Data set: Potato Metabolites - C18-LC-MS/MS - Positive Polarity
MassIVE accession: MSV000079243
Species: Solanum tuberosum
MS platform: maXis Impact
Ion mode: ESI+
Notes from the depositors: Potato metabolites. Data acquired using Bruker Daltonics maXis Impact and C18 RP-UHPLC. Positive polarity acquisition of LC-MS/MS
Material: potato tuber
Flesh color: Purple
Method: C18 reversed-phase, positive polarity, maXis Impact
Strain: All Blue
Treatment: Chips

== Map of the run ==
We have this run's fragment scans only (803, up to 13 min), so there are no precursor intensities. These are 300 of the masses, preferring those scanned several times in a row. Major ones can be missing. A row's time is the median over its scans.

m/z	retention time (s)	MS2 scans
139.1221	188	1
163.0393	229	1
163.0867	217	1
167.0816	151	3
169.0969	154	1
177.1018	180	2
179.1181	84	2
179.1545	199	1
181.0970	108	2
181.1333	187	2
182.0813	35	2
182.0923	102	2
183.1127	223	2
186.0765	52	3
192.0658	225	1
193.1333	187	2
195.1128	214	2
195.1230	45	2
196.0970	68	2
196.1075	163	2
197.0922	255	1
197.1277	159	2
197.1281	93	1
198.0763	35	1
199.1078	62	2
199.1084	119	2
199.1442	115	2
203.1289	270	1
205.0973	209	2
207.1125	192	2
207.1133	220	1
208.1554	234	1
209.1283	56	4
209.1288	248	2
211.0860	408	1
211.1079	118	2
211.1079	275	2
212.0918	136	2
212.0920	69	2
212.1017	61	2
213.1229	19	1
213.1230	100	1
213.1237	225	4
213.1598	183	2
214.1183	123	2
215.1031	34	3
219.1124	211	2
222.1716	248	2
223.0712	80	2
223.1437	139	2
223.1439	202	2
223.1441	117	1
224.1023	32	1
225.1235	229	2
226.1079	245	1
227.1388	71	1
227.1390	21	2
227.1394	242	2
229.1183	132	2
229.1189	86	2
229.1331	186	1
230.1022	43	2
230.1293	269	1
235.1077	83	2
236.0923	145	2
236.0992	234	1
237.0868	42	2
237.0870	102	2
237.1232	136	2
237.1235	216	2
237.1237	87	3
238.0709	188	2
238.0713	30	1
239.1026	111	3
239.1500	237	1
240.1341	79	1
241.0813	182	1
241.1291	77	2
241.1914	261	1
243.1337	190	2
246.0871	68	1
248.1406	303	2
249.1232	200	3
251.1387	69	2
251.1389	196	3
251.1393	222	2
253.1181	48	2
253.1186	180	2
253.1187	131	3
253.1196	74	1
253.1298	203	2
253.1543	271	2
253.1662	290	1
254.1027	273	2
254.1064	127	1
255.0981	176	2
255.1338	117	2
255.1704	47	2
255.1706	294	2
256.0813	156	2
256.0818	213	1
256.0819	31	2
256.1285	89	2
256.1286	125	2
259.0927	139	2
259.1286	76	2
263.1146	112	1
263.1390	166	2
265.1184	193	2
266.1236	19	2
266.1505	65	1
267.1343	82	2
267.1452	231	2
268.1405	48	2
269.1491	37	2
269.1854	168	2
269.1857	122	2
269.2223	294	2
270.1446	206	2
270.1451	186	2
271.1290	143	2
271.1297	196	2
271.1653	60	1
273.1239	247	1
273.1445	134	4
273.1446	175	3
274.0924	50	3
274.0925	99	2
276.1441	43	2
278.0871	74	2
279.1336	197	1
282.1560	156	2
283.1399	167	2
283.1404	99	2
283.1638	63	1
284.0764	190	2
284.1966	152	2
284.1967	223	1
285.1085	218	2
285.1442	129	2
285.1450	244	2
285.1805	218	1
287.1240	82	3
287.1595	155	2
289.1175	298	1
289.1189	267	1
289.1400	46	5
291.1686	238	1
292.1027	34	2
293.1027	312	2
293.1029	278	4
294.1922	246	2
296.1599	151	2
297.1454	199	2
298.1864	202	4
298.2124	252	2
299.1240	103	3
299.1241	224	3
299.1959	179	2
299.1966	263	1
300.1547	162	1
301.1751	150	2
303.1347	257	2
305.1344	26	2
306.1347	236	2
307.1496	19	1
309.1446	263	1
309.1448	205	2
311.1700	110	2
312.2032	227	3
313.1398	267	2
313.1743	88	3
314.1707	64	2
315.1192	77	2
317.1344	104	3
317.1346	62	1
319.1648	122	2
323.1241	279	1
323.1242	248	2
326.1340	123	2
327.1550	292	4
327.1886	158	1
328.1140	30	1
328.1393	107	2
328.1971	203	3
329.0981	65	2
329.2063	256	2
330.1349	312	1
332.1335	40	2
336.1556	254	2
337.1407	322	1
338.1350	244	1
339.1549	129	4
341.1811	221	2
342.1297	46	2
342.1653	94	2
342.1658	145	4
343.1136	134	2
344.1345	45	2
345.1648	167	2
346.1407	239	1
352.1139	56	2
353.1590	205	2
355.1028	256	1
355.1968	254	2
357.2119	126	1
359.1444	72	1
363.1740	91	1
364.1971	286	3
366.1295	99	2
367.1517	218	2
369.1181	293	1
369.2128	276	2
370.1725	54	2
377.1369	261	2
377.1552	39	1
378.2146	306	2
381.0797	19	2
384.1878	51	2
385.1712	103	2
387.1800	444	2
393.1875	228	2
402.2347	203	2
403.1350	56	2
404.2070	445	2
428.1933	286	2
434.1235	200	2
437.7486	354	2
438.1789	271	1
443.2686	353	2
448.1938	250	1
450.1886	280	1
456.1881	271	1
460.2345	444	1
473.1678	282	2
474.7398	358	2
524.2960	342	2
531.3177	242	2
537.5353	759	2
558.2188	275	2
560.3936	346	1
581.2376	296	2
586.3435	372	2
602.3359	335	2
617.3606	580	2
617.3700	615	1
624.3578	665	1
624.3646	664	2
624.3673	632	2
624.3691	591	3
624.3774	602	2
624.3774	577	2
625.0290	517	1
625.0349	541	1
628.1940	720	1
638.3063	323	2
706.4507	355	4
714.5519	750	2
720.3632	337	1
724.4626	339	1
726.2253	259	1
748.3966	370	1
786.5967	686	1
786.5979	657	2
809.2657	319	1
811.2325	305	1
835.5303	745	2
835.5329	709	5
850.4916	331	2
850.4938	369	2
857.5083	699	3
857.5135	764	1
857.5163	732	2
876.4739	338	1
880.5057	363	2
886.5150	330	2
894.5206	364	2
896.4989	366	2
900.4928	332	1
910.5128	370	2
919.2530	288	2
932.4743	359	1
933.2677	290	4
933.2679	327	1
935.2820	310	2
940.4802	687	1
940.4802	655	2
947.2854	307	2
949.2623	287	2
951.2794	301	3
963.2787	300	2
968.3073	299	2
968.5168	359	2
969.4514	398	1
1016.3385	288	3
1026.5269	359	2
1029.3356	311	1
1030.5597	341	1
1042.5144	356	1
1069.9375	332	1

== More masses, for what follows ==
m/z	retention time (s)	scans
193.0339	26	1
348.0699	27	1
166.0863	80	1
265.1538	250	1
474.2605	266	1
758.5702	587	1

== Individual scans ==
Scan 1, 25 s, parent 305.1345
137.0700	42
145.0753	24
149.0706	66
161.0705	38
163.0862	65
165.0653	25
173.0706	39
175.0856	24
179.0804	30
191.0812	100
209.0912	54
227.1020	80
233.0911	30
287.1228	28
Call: Level 3: C12H20N2O7 | [M+H]+ | Deoxyfructosazine or isomer | OCC(O)C(O)Cc1cnc(C(O)C(O)C(O)CO)cn1.
Assigned peaks: 287.1228 = C12H19N2O6+ loss of H2O; 233.0911 = C12H13N2O3+; 227.1020 = C10H15N2O4+ loss of C2H6O3; 209.0912 = C10H13N2O3+; 191.0812 = C10H11N2O2+; 179.0804 = C9H11N2O2+; 175.0856 = C10H11N2O+; 173.0706 = C10H9N2O+; 165.0653 = C8H9N2O2+; 163.0862 = C9H11N2O+; 161.0705 = C9H9N2O+; 149.0706 = C8H9N2O+; 145.0753 = C9H9N2+; 137.0700 = C7H9N2O+

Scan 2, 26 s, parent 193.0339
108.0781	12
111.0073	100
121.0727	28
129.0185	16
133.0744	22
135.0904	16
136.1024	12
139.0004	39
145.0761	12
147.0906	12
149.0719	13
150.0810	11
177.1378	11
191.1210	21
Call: [M+H]+ of C6H8O7; best candidate, uncertain: Citric acid, O=C(O)CC(O)(CC(=O)O)C(=O)O. Much of the strong signal is not assigned to this ion.

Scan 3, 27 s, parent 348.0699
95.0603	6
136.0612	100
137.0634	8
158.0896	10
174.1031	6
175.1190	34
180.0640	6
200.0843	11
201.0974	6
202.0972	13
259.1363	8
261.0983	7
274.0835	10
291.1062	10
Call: Likely adenosine 5'-monophosphate, Nc1ncnc2c1ncn2C1OC(COP(=O)(O)O)C(O)C1O or a close isomer (C10H14N5O7P, [M+H]+). This scan alone may not settle the call.
Candidates for C10H14N5O7P [M+H]+, with the chance of each: adenosine 5'-monophosphate, Nc1ncnc2c1ncn2C1OC(COP(=O)(O)O)C(O)C1O (0.40); 2'-Adenylic acid, Nc1ncnc2c1ncn2C1OC(CO)C(O)C1OP(=O)(O)O (0.12); 3'-AMP, Nc1ncnc2c1ncn2C1OC(CO)C(OP(=O)(O)O)C1O (0.07); 7-(5-O-phosphono-ribofuranosyl)-7H-purin-2-amine, N=c1nc2ncn(C3OC(COP(=O)(O)O)C(O)C3O)c2c[nH]1 (0.05); Nc1ncnc2c1ncn2C1(O)OCC(OCP(=O)(O)O)C1O (0.04); none of these (0.32)
Assigned peaks: 201.0974 = C7H13N4O3+; 174.1031 = C10H12N3+; 95.0603 = C5H7N2+

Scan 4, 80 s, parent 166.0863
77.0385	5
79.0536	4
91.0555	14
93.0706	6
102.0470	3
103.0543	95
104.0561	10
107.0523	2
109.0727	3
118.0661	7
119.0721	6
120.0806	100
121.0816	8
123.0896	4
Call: Formula C9H11NO2, ion [M+H]+. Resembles Phenylalanine (NC(Cc1ccccc1)C(=O)O) but not peak for peak; possibly an isomer.
Assigned peaks: 120.0806 = C8H10N+ loss of CH2O2; 103.0543 = C8H7+ loss of CH5NO2; 93.0706 = C7H9+ loss of C2H3NO2; 79.0536 = C6H7+ loss of C3H5NO2

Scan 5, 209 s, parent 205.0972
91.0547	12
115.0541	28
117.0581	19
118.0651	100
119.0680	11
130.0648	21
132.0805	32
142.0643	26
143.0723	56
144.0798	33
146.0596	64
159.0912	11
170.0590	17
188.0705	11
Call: Level 2: Tryptophan | C11H12N2O2 | [M+H]+ | NC(Cc1c[nH]c2ccccc12)C(=O)O.
Assigned peaks: 188.0705 = C11H10NO2+ loss of NH3; 170.0590 = C11H8NO+ loss of H2O + NH3; 159.0912 = C10H11N2+ tryptophan immonium; 146.0596 = C9H8NO+ loss of C2H5NO; 144.0798 = C10H10N+ loss of CH3NO2; 143.0723 = C10H9N+•; 142.0643 = C10H8N+ loss of CH5NO2; 132.0805 = C9H10N+ from *Cc1c[nH]c2ccccc12; 130.0648 = C9H8N+ indolylmethyl (quinolinium); 118.0651 = C8H8N+ from *c1c[nH]c2ccccc12; 117.0581 = C8H7N+•; 115.0541 = C9H7+ loss of C2H6N2O2; 91.0547 = C7H7+

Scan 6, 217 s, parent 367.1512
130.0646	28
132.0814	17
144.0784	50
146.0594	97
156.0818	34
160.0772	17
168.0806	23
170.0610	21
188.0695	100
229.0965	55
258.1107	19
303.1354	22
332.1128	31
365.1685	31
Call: [M+H]+ of C17H22N2O7. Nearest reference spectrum 1-beta-D-Glucopyranosyl-L-tryptophan, NC(Cc1cn(C2OC(CO)C(O)C(O)C2O)c2ccccc12)C(=O)O; the fit is partial, so an isomer is as likely.
Assigned peaks: 332.1128 = C17H18NO6+ loss of H2O + NH3; 303.1354 = C16H19N2O4+ loss of CH2O2 + H2O; 258.1107 = C15H16NO3+; 229.0965 = C13H13N2O2+; 188.0695 = C11H10NO2+; 170.0610 = C11H8NO+; 168.0806 = C12H10N+; 156.0818 = C11H10N+; 146.0594 = C9H8NO+; 132.0814 = C9H10N+; 130.0646 = C9H8N+

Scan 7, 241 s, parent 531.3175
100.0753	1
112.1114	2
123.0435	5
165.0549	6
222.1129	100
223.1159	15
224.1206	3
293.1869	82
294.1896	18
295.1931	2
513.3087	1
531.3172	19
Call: [M+H]+ of C28H42N4O6, probably Kukoamine A, O=C(CCc1ccc(O)c(O)c1)NCCCNCCCCNCCCNC(=O)CCc1ccc(O)c(O)c1.
Candidates for C28H42N4O6 [M+H]+, with the chance of each: Kukoamine A, O=C(CCc1ccc(O)c(O)c1)NCCCNCCCCNCCCNC(=O)CCc1ccc(O)c(O)c1 (0.80); Kukoamine B, NCCCN(CCCCNCCCNC(=O)CCc1ccc(O)c(O)c1)C(=O)CCc1ccc(O)c(O)c1 (0.14); none of these (0.06)
Assigned peaks: 531.3172 = precursor; 293.1869 = C16H25N2O3+ from *CCCCNCCCNC(=O)CCc1ccc(O)c(O)c1; 222.1129 = C12H16NO3+ from *CCCNC(=O)CCc1ccc(O)c(O)c1; 165.0549 = C9H9O3+ from *C(=O)CCc1ccc(O)c(O)c1; 123.0435 = C7H7O2+ from *Cc1ccc(O)c(O)c1

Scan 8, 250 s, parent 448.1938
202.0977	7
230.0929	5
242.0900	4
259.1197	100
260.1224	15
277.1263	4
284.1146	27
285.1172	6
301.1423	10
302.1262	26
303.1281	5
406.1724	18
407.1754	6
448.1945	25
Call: [M+H]+ of C19H25N7O6; best candidate, uncertain: NC1=NC2NCC(CNc3ccc(C(=O)NC(CCC(=O)O)C(=O)O)cc3)NC2C(=O)N1.
Candidates for C19H25N7O6 [M+H]+, with the chance of each: NC1=NC2NCC(CNc3ccc(C(=O)NC(CCC(=O)O)C(=O)O)cc3)NC2C(=O)N1 (0.57); none of these (0.43)
Assigned peaks: 448.1945 = precursor; 406.1724 = C18H24N5O6+ loss of CH2N2; 259.1197 = C13H15N4O2+; 230.0929 = C12H12N3O2+; 202.0977 = C11H12N3O+

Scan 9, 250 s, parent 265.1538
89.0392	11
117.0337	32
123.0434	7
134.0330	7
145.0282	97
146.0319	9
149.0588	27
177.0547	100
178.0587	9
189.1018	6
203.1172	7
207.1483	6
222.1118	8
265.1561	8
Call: Tentative: Feruloylputrescine (C14H20N2O3, [M+H]+), COc1cc(C=CC(=O)NCCCCN)ccc1O, or a close isomer.
Assigned peaks: 265.1561 = precursor; 177.0547 = C10H9O3+ loss of C4H12N2; 149.0588 = C9H9O2+; 145.0282 = C9H5O2+; 117.0337 = C8H5O+; 89.0392 = C7H5+

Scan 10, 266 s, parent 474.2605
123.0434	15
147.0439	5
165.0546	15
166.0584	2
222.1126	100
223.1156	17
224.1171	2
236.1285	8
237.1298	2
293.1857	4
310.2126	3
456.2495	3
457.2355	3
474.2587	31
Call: [M+H]+ of C25H35N3O6, probably Di-dihydrocaffeoyl spermidine, O=C(CCc1ccc(O)c(O)c1)NCCCCNCCCNC(=O)CCc1ccc(O)c(O)c1.
Candidates for C25H35N3O6 [M+H]+, with the chance of each: Di-dihydrocaffeoyl spermidine, O=C(CCc1ccc(O)c(O)c1)NCCCCNCCCNC(=O)CCc1ccc(O)c(O)c1 (0.80); NCCCCN(CCCNC(=O)CCc1ccc(O)c(O)c1)C(=O)CCc1ccc(O)c(O)c1 (0.06); NCCCNCCCCN(C(=O)CCc1ccc(O)c(O)c1)C(=O)CCc1ccc(O)c(O)c1 (0.03); NCCCN(CCCCNC(=O)CCc1ccc(O)c(O)c1)C(=O)CCc1ccc(O)c(O)c1 (0.03); none of these (0.08)
Assigned peaks: 474.2587 = precursor; 293.1857 = C16H25N2O3+; 236.1285 = C13H18NO3+ from *CCCCNC(=O)CCc1ccc(O)c(O)c1; 222.1126 = C12H16NO3+ from *CCCNC(=O)CCc1ccc(O)c(O)c1; 165.0546 = C9H9O3+ from *C(=O)CCc1ccc(O)c(O)c1; 147.0439 = C9H7O2+; 123.0434 = C7H7O2+ from *Cc1ccc(O)c(O)c1

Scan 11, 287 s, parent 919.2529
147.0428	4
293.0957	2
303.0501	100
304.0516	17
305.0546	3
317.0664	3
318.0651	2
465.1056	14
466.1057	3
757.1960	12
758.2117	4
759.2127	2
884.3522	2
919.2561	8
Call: Tentatively Delphinidin-3-coumaroyl rutinoside-5-glucoside, CC1OC(OCC2OC(Oc3cc4c(OC5OC(CO)C(O)C(O)C5O)cc(O)cc4[o+]c3-c3cc(O)c(O)c(O)c3)C(O)C(O)C2O)C(O)C(O)C1OC(=O)C=Cc1ccc(O)cc1 or a related isomer (C42H47O23, [M]+).
Assigned peaks: 919.2561 = precursor; 757.1960 = C36H37O18+; 303.0501 = C15H11O7+; 147.0428 = C9H7O2+

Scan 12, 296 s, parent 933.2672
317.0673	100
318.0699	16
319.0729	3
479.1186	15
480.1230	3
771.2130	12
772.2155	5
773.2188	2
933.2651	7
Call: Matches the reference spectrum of Petunidin-3-coumaroyl rutinoside-5-glucoside. Formula C43H49O23, ion [M]+, structure COc1cc(-c2[o+]c3cc(O)cc(OC4OC(CO)C(O)C(O)C4O)c3cc2OC2OC(COC3OC(C)C(OC(=O)C=Cc4ccc(O)cc4)C(O)C3O)C(O)C(O)C2O)cc(O)c1O. No standard was run, so an isomer is possible.
Assigned peaks: 933.2651 = precursor; 771.2130 = C37H39O18+; 479.1186 = C22H23O12+; 317.0673 = C16H13O7+

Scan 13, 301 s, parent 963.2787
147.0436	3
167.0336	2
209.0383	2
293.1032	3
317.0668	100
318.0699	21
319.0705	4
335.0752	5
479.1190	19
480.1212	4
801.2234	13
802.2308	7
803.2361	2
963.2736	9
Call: Tentatively COc1cc(C=CC(=O)OC2C(C)OC(OCC3OC(Oc4cc5c(OC6OC(CO)C(O)C(O)C6O)cc(O)cc5[o+]c4-c4cc(O)c(O)c(OC)c4)C(O)C(O)C3O)C(O)C2O)ccc1O or a related isomer (C44H51O24, [M]+).
Candidates for C44H51O24 [M]+, with the chance of each: COc1cc(C=CC(=O)OC2C(C)OC(OCC3OC(Oc4cc5c(OC6OC(CO)C(O)C(O)C6O)cc(O)cc5[o+]c4-c4cc(O)c(O)c(OC)c4)C(O)C(O)C3O)C(O)C2O)ccc1O (0.33); COc1ccc(C=CC(=O)OC2C(C)OC(OCC3OC(Oc4cc5c(OC6OC(CO)C(O)C(O)C6O)cc(O)cc5[o+]c4-c4cc(O)c(O)c(OC)c4)C(O)C(O)C3O)C(O)C2O)cc1O (0.04); COc1cc(C=CC(=O)OC2C(O)C(C)OC(OC3C(CO)OC(Oc4cc5c(OC6OC(CO)C(O)C(O)C6O)cc(O)cc5[o+]c4-c4cc(O)c(O)c(OC)c4)C(O)C3O)C2O)ccc1O (0.04); none of these (0.59)
Assigned peaks: 963.2736 = precursor; 801.2234 = C38H41O19+; 479.1190 = C22H23O12+; 335.0752 = C16H15O8+; 317.0668 = C16H13O7+

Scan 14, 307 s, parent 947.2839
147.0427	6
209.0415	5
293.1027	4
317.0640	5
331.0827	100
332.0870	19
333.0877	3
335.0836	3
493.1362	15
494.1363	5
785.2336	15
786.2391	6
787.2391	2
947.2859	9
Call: Tentatively Malvidin-3-(p-coumaroyl)-rutinoside-5-glucoside, COc1cc(-c2[o+]c3cc(O)cc(OC4OC(CO)C(O)C(O)C4O)c3cc2OC2OC(COC3OC(C)C(OC(=O)C=Cc4ccc(O)cc4)C(O)C3O)C(O)C(O)C2O)cc(OC)c1O or a related isomer (C44H51O23, [M]+).
Assigned peaks: 947.2859 = precursor; 331.0827 = C17H15O7+; 317.0640 = C16H13O7+

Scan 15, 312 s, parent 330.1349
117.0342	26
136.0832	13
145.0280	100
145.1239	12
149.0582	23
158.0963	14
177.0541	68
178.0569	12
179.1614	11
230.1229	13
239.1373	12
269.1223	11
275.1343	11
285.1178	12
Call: Likely N-trans-Feruloyloctopamine, COc1cc(C=CC(=O)NCC(O)c2ccc(O)cc2)ccc1O or a close isomer (C18H19NO5, [M+H]+).
Candidates for C18H19NO5 [M+H]+, with the chance of each: N-trans-Feruloyloctopamine, COc1cc(C=CC(=O)NCC(O)c2ccc(O)cc2)ccc1O (0.43); none of these (0.57)
Assigned peaks: 177.0541 = C10H9O3+; 158.0963 = C11H12N+; 145.0280 = C9H5O2+; 117.0342 = C8H5O+

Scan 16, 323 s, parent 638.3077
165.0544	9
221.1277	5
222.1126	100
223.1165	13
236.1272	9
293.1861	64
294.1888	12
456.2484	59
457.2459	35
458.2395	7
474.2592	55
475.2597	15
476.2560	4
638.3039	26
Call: [M+H]+ of C34H43N3O9; best candidate, uncertain: O=C(CCc1ccc(O)c(O)c1)NCCCCN(CCCNC(=O)CCc1ccc(O)c(O)c1)C(=O)CCc1ccc(O)c(O)c1.
Candidates for C34H43N3O9 [M+H]+, with the chance of each: O=C(CCc1ccc(O)c(O)c1)NCCCCN(CCCNC(=O)CCc1ccc(O)c(O)c1)C(=O)CCc1ccc(O)c(O)c1 (0.59); none of these (0.41)
Assigned peaks: 638.3039 = precursor; 476.2560 = C28H34N3O4+; 474.2592 = C25H36N3O6+; 458.2395 = C22H36NO9+; 456.2484 = C25H34N3O5+; 293.1861 = C16H25N2O3+; 236.1272 = C13H18NO3+; 222.1126 = C12H16NO3+; 221.1277 = C12H17N2O2+; 165.0544 = C9H9O3+

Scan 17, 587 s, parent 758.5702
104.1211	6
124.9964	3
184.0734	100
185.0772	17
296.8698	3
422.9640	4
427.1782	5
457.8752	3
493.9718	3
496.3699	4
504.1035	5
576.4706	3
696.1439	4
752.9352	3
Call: Lipid: PC 34:2 (C42H80NO8P, [M+H]+). Only the total of carbons and double bonds is known.
Assigned peaks: 184.0734 = C5H15NO4P+

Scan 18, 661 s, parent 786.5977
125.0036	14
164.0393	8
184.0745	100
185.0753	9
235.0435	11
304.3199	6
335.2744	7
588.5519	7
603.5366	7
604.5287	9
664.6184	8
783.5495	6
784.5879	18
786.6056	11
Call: Lipid: PC 36:2 (C44H84NO8P, [M+H]+). Sum composition; the individual chains are not resolved.
Assigned peaks: 786.6056 = precursor; 604.5287 = C38H70NO4+; 603.5366 = C39H71O4+; 335.2744 = C25H35+

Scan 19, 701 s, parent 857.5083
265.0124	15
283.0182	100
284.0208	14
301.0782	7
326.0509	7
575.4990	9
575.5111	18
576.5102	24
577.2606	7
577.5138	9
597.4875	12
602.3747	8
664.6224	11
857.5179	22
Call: Likely the lipid PI 34:2 (C43H79O13P, [M+Na]+). This ion alone may not settle the call.
Assigned peaks: 857.5179 = precursor; 283.0182 = C6H13NaO9P+

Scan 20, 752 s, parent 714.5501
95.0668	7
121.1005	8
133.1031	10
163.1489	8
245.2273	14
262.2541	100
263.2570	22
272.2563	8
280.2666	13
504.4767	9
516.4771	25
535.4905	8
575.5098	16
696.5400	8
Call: Likely the lipid HexCer 34:2;O3 (C40H75NO9, [M+H]+).
Assigned peaks: 696.5400 = C40H74NO8+ loss of H2O; 535.4905 = C38H63O+; 516.4771 = C34H62NO2+; 504.4767 = C33H62NO2+; 272.2563 = C16H34NO2+; 262.2541 = C18H32N+; 245.2273 = C18H29+; 163.1489 = C12H19+; 121.1005 = C9H13+

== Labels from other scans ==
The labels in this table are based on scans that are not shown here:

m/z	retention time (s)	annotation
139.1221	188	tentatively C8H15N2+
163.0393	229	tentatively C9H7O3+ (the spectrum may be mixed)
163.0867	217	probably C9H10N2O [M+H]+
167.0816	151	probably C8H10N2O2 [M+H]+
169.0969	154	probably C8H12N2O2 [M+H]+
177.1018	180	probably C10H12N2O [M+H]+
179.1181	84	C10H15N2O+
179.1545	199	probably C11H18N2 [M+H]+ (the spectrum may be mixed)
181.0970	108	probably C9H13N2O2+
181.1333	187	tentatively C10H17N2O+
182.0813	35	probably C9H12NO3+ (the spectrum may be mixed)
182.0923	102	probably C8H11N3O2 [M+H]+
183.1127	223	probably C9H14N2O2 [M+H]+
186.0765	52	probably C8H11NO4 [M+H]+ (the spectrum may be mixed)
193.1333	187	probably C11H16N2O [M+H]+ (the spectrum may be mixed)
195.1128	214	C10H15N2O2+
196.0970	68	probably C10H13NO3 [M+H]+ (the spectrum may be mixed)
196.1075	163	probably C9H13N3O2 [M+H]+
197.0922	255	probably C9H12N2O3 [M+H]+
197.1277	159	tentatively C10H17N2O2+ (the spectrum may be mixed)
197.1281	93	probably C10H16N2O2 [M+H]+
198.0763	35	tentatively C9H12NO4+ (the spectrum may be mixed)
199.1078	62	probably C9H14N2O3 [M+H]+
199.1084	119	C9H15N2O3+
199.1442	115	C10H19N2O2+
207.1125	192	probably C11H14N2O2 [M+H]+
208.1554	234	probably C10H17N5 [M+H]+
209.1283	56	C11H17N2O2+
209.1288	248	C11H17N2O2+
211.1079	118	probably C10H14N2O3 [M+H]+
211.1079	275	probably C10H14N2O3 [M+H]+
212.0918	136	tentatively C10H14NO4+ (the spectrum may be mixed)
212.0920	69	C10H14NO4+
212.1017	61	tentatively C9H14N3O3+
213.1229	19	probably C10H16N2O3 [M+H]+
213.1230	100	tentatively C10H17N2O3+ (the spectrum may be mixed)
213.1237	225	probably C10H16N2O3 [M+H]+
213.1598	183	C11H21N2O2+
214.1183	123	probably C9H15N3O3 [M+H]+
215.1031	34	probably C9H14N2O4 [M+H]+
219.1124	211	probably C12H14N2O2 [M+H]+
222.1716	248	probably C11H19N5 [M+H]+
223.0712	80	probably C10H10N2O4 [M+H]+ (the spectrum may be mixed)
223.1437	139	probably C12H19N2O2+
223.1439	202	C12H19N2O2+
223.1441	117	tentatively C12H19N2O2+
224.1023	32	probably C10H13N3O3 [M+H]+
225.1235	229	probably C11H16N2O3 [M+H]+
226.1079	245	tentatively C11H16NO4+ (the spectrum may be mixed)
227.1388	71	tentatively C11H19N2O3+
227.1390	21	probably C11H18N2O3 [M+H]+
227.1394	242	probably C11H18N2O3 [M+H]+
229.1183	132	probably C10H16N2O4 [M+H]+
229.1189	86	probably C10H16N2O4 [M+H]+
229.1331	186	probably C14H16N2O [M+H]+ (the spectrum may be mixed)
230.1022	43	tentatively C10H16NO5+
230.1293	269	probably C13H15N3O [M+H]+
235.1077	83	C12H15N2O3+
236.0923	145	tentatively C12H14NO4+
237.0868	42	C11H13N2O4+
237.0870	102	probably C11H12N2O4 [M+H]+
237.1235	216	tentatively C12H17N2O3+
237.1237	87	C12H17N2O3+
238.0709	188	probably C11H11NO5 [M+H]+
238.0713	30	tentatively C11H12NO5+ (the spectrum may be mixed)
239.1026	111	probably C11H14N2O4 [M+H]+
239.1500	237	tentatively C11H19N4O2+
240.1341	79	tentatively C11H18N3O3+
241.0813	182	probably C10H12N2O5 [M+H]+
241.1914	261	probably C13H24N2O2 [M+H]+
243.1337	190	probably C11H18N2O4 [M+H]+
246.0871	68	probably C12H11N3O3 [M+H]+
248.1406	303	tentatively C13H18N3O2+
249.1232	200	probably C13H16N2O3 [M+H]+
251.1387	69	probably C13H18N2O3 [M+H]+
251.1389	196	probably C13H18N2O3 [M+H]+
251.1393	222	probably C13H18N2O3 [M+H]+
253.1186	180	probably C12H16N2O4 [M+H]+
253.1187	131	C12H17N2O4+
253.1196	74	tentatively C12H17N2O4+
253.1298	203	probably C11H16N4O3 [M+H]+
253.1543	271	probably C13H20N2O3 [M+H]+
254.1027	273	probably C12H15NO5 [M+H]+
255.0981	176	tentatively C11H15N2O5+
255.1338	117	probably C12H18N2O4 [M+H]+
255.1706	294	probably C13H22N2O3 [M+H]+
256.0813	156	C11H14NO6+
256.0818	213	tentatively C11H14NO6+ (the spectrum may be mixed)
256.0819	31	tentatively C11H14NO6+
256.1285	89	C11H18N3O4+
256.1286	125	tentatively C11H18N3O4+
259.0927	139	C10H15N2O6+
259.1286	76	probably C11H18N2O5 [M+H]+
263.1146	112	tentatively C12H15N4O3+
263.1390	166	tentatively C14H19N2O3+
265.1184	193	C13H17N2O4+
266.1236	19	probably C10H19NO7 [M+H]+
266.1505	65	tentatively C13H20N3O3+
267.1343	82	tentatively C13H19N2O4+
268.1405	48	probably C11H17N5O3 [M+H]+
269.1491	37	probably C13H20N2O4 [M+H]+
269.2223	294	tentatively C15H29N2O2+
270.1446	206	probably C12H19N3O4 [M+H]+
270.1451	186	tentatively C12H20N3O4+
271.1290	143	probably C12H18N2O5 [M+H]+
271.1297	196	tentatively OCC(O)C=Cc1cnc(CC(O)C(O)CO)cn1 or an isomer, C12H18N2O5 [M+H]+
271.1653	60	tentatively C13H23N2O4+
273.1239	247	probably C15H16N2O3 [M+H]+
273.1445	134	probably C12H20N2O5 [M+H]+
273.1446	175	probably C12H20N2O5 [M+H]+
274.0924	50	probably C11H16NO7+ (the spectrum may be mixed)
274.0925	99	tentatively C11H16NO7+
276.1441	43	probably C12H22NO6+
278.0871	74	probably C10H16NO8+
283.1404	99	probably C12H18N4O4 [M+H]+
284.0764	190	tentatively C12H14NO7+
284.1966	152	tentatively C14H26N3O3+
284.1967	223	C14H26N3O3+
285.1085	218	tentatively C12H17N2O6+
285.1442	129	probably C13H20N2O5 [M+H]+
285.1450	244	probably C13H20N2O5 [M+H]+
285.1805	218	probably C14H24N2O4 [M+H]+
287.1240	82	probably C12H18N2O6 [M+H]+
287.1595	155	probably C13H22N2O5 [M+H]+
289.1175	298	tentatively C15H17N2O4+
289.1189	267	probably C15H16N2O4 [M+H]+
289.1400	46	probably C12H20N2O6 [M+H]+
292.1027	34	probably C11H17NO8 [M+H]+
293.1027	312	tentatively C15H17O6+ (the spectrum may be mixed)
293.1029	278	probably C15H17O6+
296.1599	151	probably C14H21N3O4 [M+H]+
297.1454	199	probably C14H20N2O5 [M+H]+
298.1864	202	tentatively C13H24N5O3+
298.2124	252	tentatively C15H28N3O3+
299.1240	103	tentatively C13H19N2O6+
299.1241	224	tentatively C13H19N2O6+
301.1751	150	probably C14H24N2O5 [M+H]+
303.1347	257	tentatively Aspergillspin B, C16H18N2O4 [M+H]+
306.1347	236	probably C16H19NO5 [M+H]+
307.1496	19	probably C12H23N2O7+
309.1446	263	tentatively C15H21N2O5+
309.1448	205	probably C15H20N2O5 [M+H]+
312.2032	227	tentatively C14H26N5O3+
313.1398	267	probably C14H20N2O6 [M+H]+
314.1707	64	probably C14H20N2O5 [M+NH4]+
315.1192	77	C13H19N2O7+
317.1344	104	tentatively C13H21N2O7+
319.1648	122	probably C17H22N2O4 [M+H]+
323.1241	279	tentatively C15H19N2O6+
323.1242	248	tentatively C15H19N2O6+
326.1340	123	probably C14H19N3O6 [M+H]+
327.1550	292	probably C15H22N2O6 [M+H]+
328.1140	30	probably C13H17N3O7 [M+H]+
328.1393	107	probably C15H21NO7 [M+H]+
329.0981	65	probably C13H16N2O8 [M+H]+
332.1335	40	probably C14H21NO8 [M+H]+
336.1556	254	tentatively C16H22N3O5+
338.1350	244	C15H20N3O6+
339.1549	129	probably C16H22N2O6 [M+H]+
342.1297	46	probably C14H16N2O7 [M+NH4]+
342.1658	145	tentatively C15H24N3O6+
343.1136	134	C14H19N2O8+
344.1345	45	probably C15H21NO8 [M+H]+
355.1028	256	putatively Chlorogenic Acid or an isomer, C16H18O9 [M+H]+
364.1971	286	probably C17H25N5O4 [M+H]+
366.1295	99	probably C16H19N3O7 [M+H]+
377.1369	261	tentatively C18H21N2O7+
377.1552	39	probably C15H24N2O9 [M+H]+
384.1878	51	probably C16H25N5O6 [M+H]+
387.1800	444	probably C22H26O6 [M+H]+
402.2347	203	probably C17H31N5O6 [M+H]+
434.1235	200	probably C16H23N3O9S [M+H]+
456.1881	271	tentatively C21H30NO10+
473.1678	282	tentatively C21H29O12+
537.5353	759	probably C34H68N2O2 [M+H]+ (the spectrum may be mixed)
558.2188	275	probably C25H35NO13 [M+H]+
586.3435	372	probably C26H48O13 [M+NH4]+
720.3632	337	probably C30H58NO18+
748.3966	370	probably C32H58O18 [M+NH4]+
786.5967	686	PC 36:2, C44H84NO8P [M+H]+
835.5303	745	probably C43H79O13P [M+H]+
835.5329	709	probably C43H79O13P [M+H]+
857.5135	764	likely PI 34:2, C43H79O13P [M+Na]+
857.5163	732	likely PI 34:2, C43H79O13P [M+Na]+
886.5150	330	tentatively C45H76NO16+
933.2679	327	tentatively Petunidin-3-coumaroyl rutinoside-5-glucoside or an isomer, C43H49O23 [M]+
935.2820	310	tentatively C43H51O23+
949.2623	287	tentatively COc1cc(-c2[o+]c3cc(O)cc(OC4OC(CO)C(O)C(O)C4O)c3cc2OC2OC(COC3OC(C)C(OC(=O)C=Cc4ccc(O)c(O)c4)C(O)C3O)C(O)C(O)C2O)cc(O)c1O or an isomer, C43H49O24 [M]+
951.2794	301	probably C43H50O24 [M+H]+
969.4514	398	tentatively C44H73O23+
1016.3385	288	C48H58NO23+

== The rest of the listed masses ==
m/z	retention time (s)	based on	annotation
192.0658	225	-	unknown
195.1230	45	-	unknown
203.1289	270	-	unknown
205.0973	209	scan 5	putatively Tryptophan, C11H12N2O2 [M+H]+
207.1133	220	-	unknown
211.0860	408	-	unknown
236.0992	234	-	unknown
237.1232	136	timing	probably [M+H-2H2O]+ of the molecule that gives 273.1445 (C12H20N2O5)
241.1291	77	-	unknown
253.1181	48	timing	probably [M+H-2H2O]+ of the molecule that gives 289.1400 (C12H20N2O6)
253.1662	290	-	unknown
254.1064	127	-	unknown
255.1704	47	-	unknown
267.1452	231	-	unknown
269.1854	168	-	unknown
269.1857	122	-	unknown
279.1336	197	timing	probably [M+H-H2O]+ of the molecule that gives 297.1454 (C14H20N2O5)
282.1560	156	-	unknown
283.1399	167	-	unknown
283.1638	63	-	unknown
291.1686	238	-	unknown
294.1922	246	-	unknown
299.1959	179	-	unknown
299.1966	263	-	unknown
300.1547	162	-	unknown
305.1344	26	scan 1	tentatively Deoxyfructosazine or an isomer, C12H20N2O7 [M+H]+
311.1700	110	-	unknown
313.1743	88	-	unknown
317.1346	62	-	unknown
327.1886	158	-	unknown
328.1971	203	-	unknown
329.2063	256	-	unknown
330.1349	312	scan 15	likely N-trans-Feruloyloctopamine or an isomer, C18H19NO5 [M+H]+
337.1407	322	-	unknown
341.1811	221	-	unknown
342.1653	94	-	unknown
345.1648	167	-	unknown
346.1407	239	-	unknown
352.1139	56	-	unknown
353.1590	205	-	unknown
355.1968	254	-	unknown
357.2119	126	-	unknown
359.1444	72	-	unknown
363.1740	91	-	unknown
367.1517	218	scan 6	tentatively 1-beta-D-Glucopyranosyl-L-tryptophan or an isomer, C17H22N2O7 [M+H]+
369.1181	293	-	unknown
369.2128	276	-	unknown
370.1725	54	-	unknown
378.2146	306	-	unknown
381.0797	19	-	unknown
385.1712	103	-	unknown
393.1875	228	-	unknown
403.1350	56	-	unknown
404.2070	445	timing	probably [M+NH4]+ of the molecule that gives 387.1800 (C22H26O6)
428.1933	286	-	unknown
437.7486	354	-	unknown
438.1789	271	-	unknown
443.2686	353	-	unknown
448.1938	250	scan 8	tentatively NC1=NC2NCC(CNc3ccc(C(=O)NC(CCC(=O)O)C(=O)O)cc3)NC2C(=O)N1, C19H25N7O6 [M+H]+
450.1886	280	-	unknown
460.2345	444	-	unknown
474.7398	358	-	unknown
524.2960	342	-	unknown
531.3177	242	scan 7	likely Kukoamine A, C28H42N4O6 [M+H]+
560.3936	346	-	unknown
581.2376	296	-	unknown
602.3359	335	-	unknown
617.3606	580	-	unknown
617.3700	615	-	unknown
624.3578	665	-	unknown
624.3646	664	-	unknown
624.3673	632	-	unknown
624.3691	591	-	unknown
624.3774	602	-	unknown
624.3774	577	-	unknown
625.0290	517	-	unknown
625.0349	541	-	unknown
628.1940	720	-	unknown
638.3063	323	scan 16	tentatively O=C(CCc1ccc(O)c(O)c1)NCCCCN(CCCNC(=O)CCc1ccc(O)c(O)c1)C(=O)CCc1ccc(O)c(O)c1, C34H43N3O9 [M+H]+
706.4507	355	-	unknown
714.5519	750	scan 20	likely HexCer 34:2;O3, C40H75NO9 [M+H]+
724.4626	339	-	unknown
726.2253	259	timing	probably [2M+NH4]+ of the molecule that gives 355.1028 (putatively Chlorogenic Acid or an isomer)
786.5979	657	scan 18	PC 36:2, C44H84NO8P [M+H]+
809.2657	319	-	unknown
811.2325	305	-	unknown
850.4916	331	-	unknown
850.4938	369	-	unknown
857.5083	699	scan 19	likely PI 34:2, C43H79O13P [M+Na]+
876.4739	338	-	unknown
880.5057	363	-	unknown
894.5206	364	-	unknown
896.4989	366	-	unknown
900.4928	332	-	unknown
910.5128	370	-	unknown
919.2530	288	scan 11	tentatively Delphinidin-3-coumaroyl rutinoside-5-glucoside or an isomer, C42H47O23 [M]+
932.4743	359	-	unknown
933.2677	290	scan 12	putatively Petunidin-3-coumaroyl rutinoside-5-glucoside or an isomer, C43H49O23 [M]+
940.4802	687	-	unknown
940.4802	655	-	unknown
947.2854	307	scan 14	tentatively Malvidin-3-(p-coumaroyl)-rutinoside-5-glucoside or an isomer, C44H51O23 [M]+
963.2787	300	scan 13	tentatively COc1cc(C=CC(=O)OC2C(C)OC(OCC3OC(Oc4cc5c(OC6OC(CO)C(O)C(O)C6O)cc(O)cc5[o+]c4-c4cc(O)c(O)c(OC)c4)C(O)C(O)C3O)C(O)C2O)ccc1O or an isomer, C44H51O24 [M]+
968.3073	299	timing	probably [M+NH4]+ of the molecule that gives 951.2794 (C43H50O24)
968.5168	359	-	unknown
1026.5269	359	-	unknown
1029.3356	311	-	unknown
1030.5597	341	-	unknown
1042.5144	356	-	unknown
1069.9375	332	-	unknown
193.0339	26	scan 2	tentatively Citric acid, C6H8O7 [M+H]+ (the spectrum may be mixed)
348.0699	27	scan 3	likely adenosine 5'-monophosphate or an isomer, C10H14N5O7P [M+H]+
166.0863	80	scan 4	tentatively Phenylalanine or an isomer, C9H11NO2 [M+H]+
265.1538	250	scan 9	tentatively Feruloylputrescine or an isomer, C14H20N2O3 [M+H]+
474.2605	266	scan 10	likely Di-dihydrocaffeoyl spermidine, C25H35N3O6 [M+H]+
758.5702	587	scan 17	PC 34:2, C42H80NO8P [M+H]+

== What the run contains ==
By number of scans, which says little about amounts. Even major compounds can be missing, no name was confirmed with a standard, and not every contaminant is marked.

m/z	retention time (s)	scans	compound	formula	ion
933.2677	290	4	putatively Petunidin-3-coumaroyl rutinoside-5-glucoside or an isomer	C43H49O23	[M]+
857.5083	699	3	likely PI 34:2	C43H79O13P	[M+Na]+
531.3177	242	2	likely Kukoamine A	C28H42N4O6	[M+H]+
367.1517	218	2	tentatively 1-beta-D-Glucopyranosyl-L-tryptophan or an isomer	C17H22N2O7	[M+H]+
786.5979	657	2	PC 36:2	C44H84NO8P	[M+H]+
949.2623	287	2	tentatively COc1cc(-c2[o+]c3cc(O)cc(OC4OC(CO)C(O)C(O)C4O)c3cc2OC2OC(COC3OC(C)C(OC(=O)C=Cc4ccc(O)c(O)c4)C(O)C3O)C(O)C(O)C2O)cc(O)c1O or an isomer	C43H49O24	[M]+
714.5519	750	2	likely HexCer 34:2;O3	C40H75NO9	[M+H]+
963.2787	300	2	tentatively COc1cc(C=CC(=O)OC2C(C)OC(OCC3OC(Oc4cc5c(OC6OC(CO)C(O)C(O)C6O)cc(O)cc5[o+]c4-c4cc(O)c(O)c(OC)c4)C(O)C(O)C3O)C(O)C2O)ccc1O or an isomer	C44H51O24	[M]+
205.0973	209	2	putatively Tryptophan	C11H12N2O2	[M+H]+
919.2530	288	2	tentatively Delphinidin-3-coumaroyl rutinoside-5-glucoside or an isomer	C42H47O23	[M]+
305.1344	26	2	tentatively Deoxyfructosazine or an isomer	C12H20N2O7	[M+H]+
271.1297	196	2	tentatively OCC(O)C=Cc1cnc(CC(O)C(O)CO)cn1 or an isomer	C12H18N2O5	[M+H]+
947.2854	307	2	tentatively Malvidin-3-(p-coumaroyl)-rutinoside-5-glucoside or an isomer	C44H51O23	[M]+
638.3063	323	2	tentatively O=C(CCc1ccc(O)c(O)c1)NCCCCN(CCCNC(=O)CCc1ccc(O)c(O)c1)C(=O)CCc1ccc(O)c(O)c1	C34H43N3O9	[M+H]+
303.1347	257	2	tentatively Aspergillspin B	C16H18N2O4	[M+H]+
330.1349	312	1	likely N-trans-Feruloyloctopamine or an isomer	C18H19NO5	[M+H]+
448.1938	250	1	tentatively NC1=NC2NCC(CNc3ccc(C(=O)NC(CCC(=O)O)C(=O)O)cc3)NC2C(=O)N1	C19H25N7O6	[M+H]+
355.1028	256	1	putatively Chlorogenic Acid or an isomer	C16H18O9	[M+H]+
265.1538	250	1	tentatively Feruloylputrescine or an isomer	C14H20N2O3	[M+H]+
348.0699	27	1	likely adenosine 5'-monophosphate or an isomer	C10H14N5O7P	[M+H]+
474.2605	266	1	likely Di-dihydrocaffeoyl spermidine	C25H35N3O6	[M+H]+
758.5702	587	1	PC 34:2	C42H80NO8P	[M+H]+
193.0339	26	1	tentatively Citric acid (the spectrum may be mixed)	C6H8O7	[M+H]+
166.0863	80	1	tentatively Phenylalanine or an isomer	C9H11NO2	[M+H]+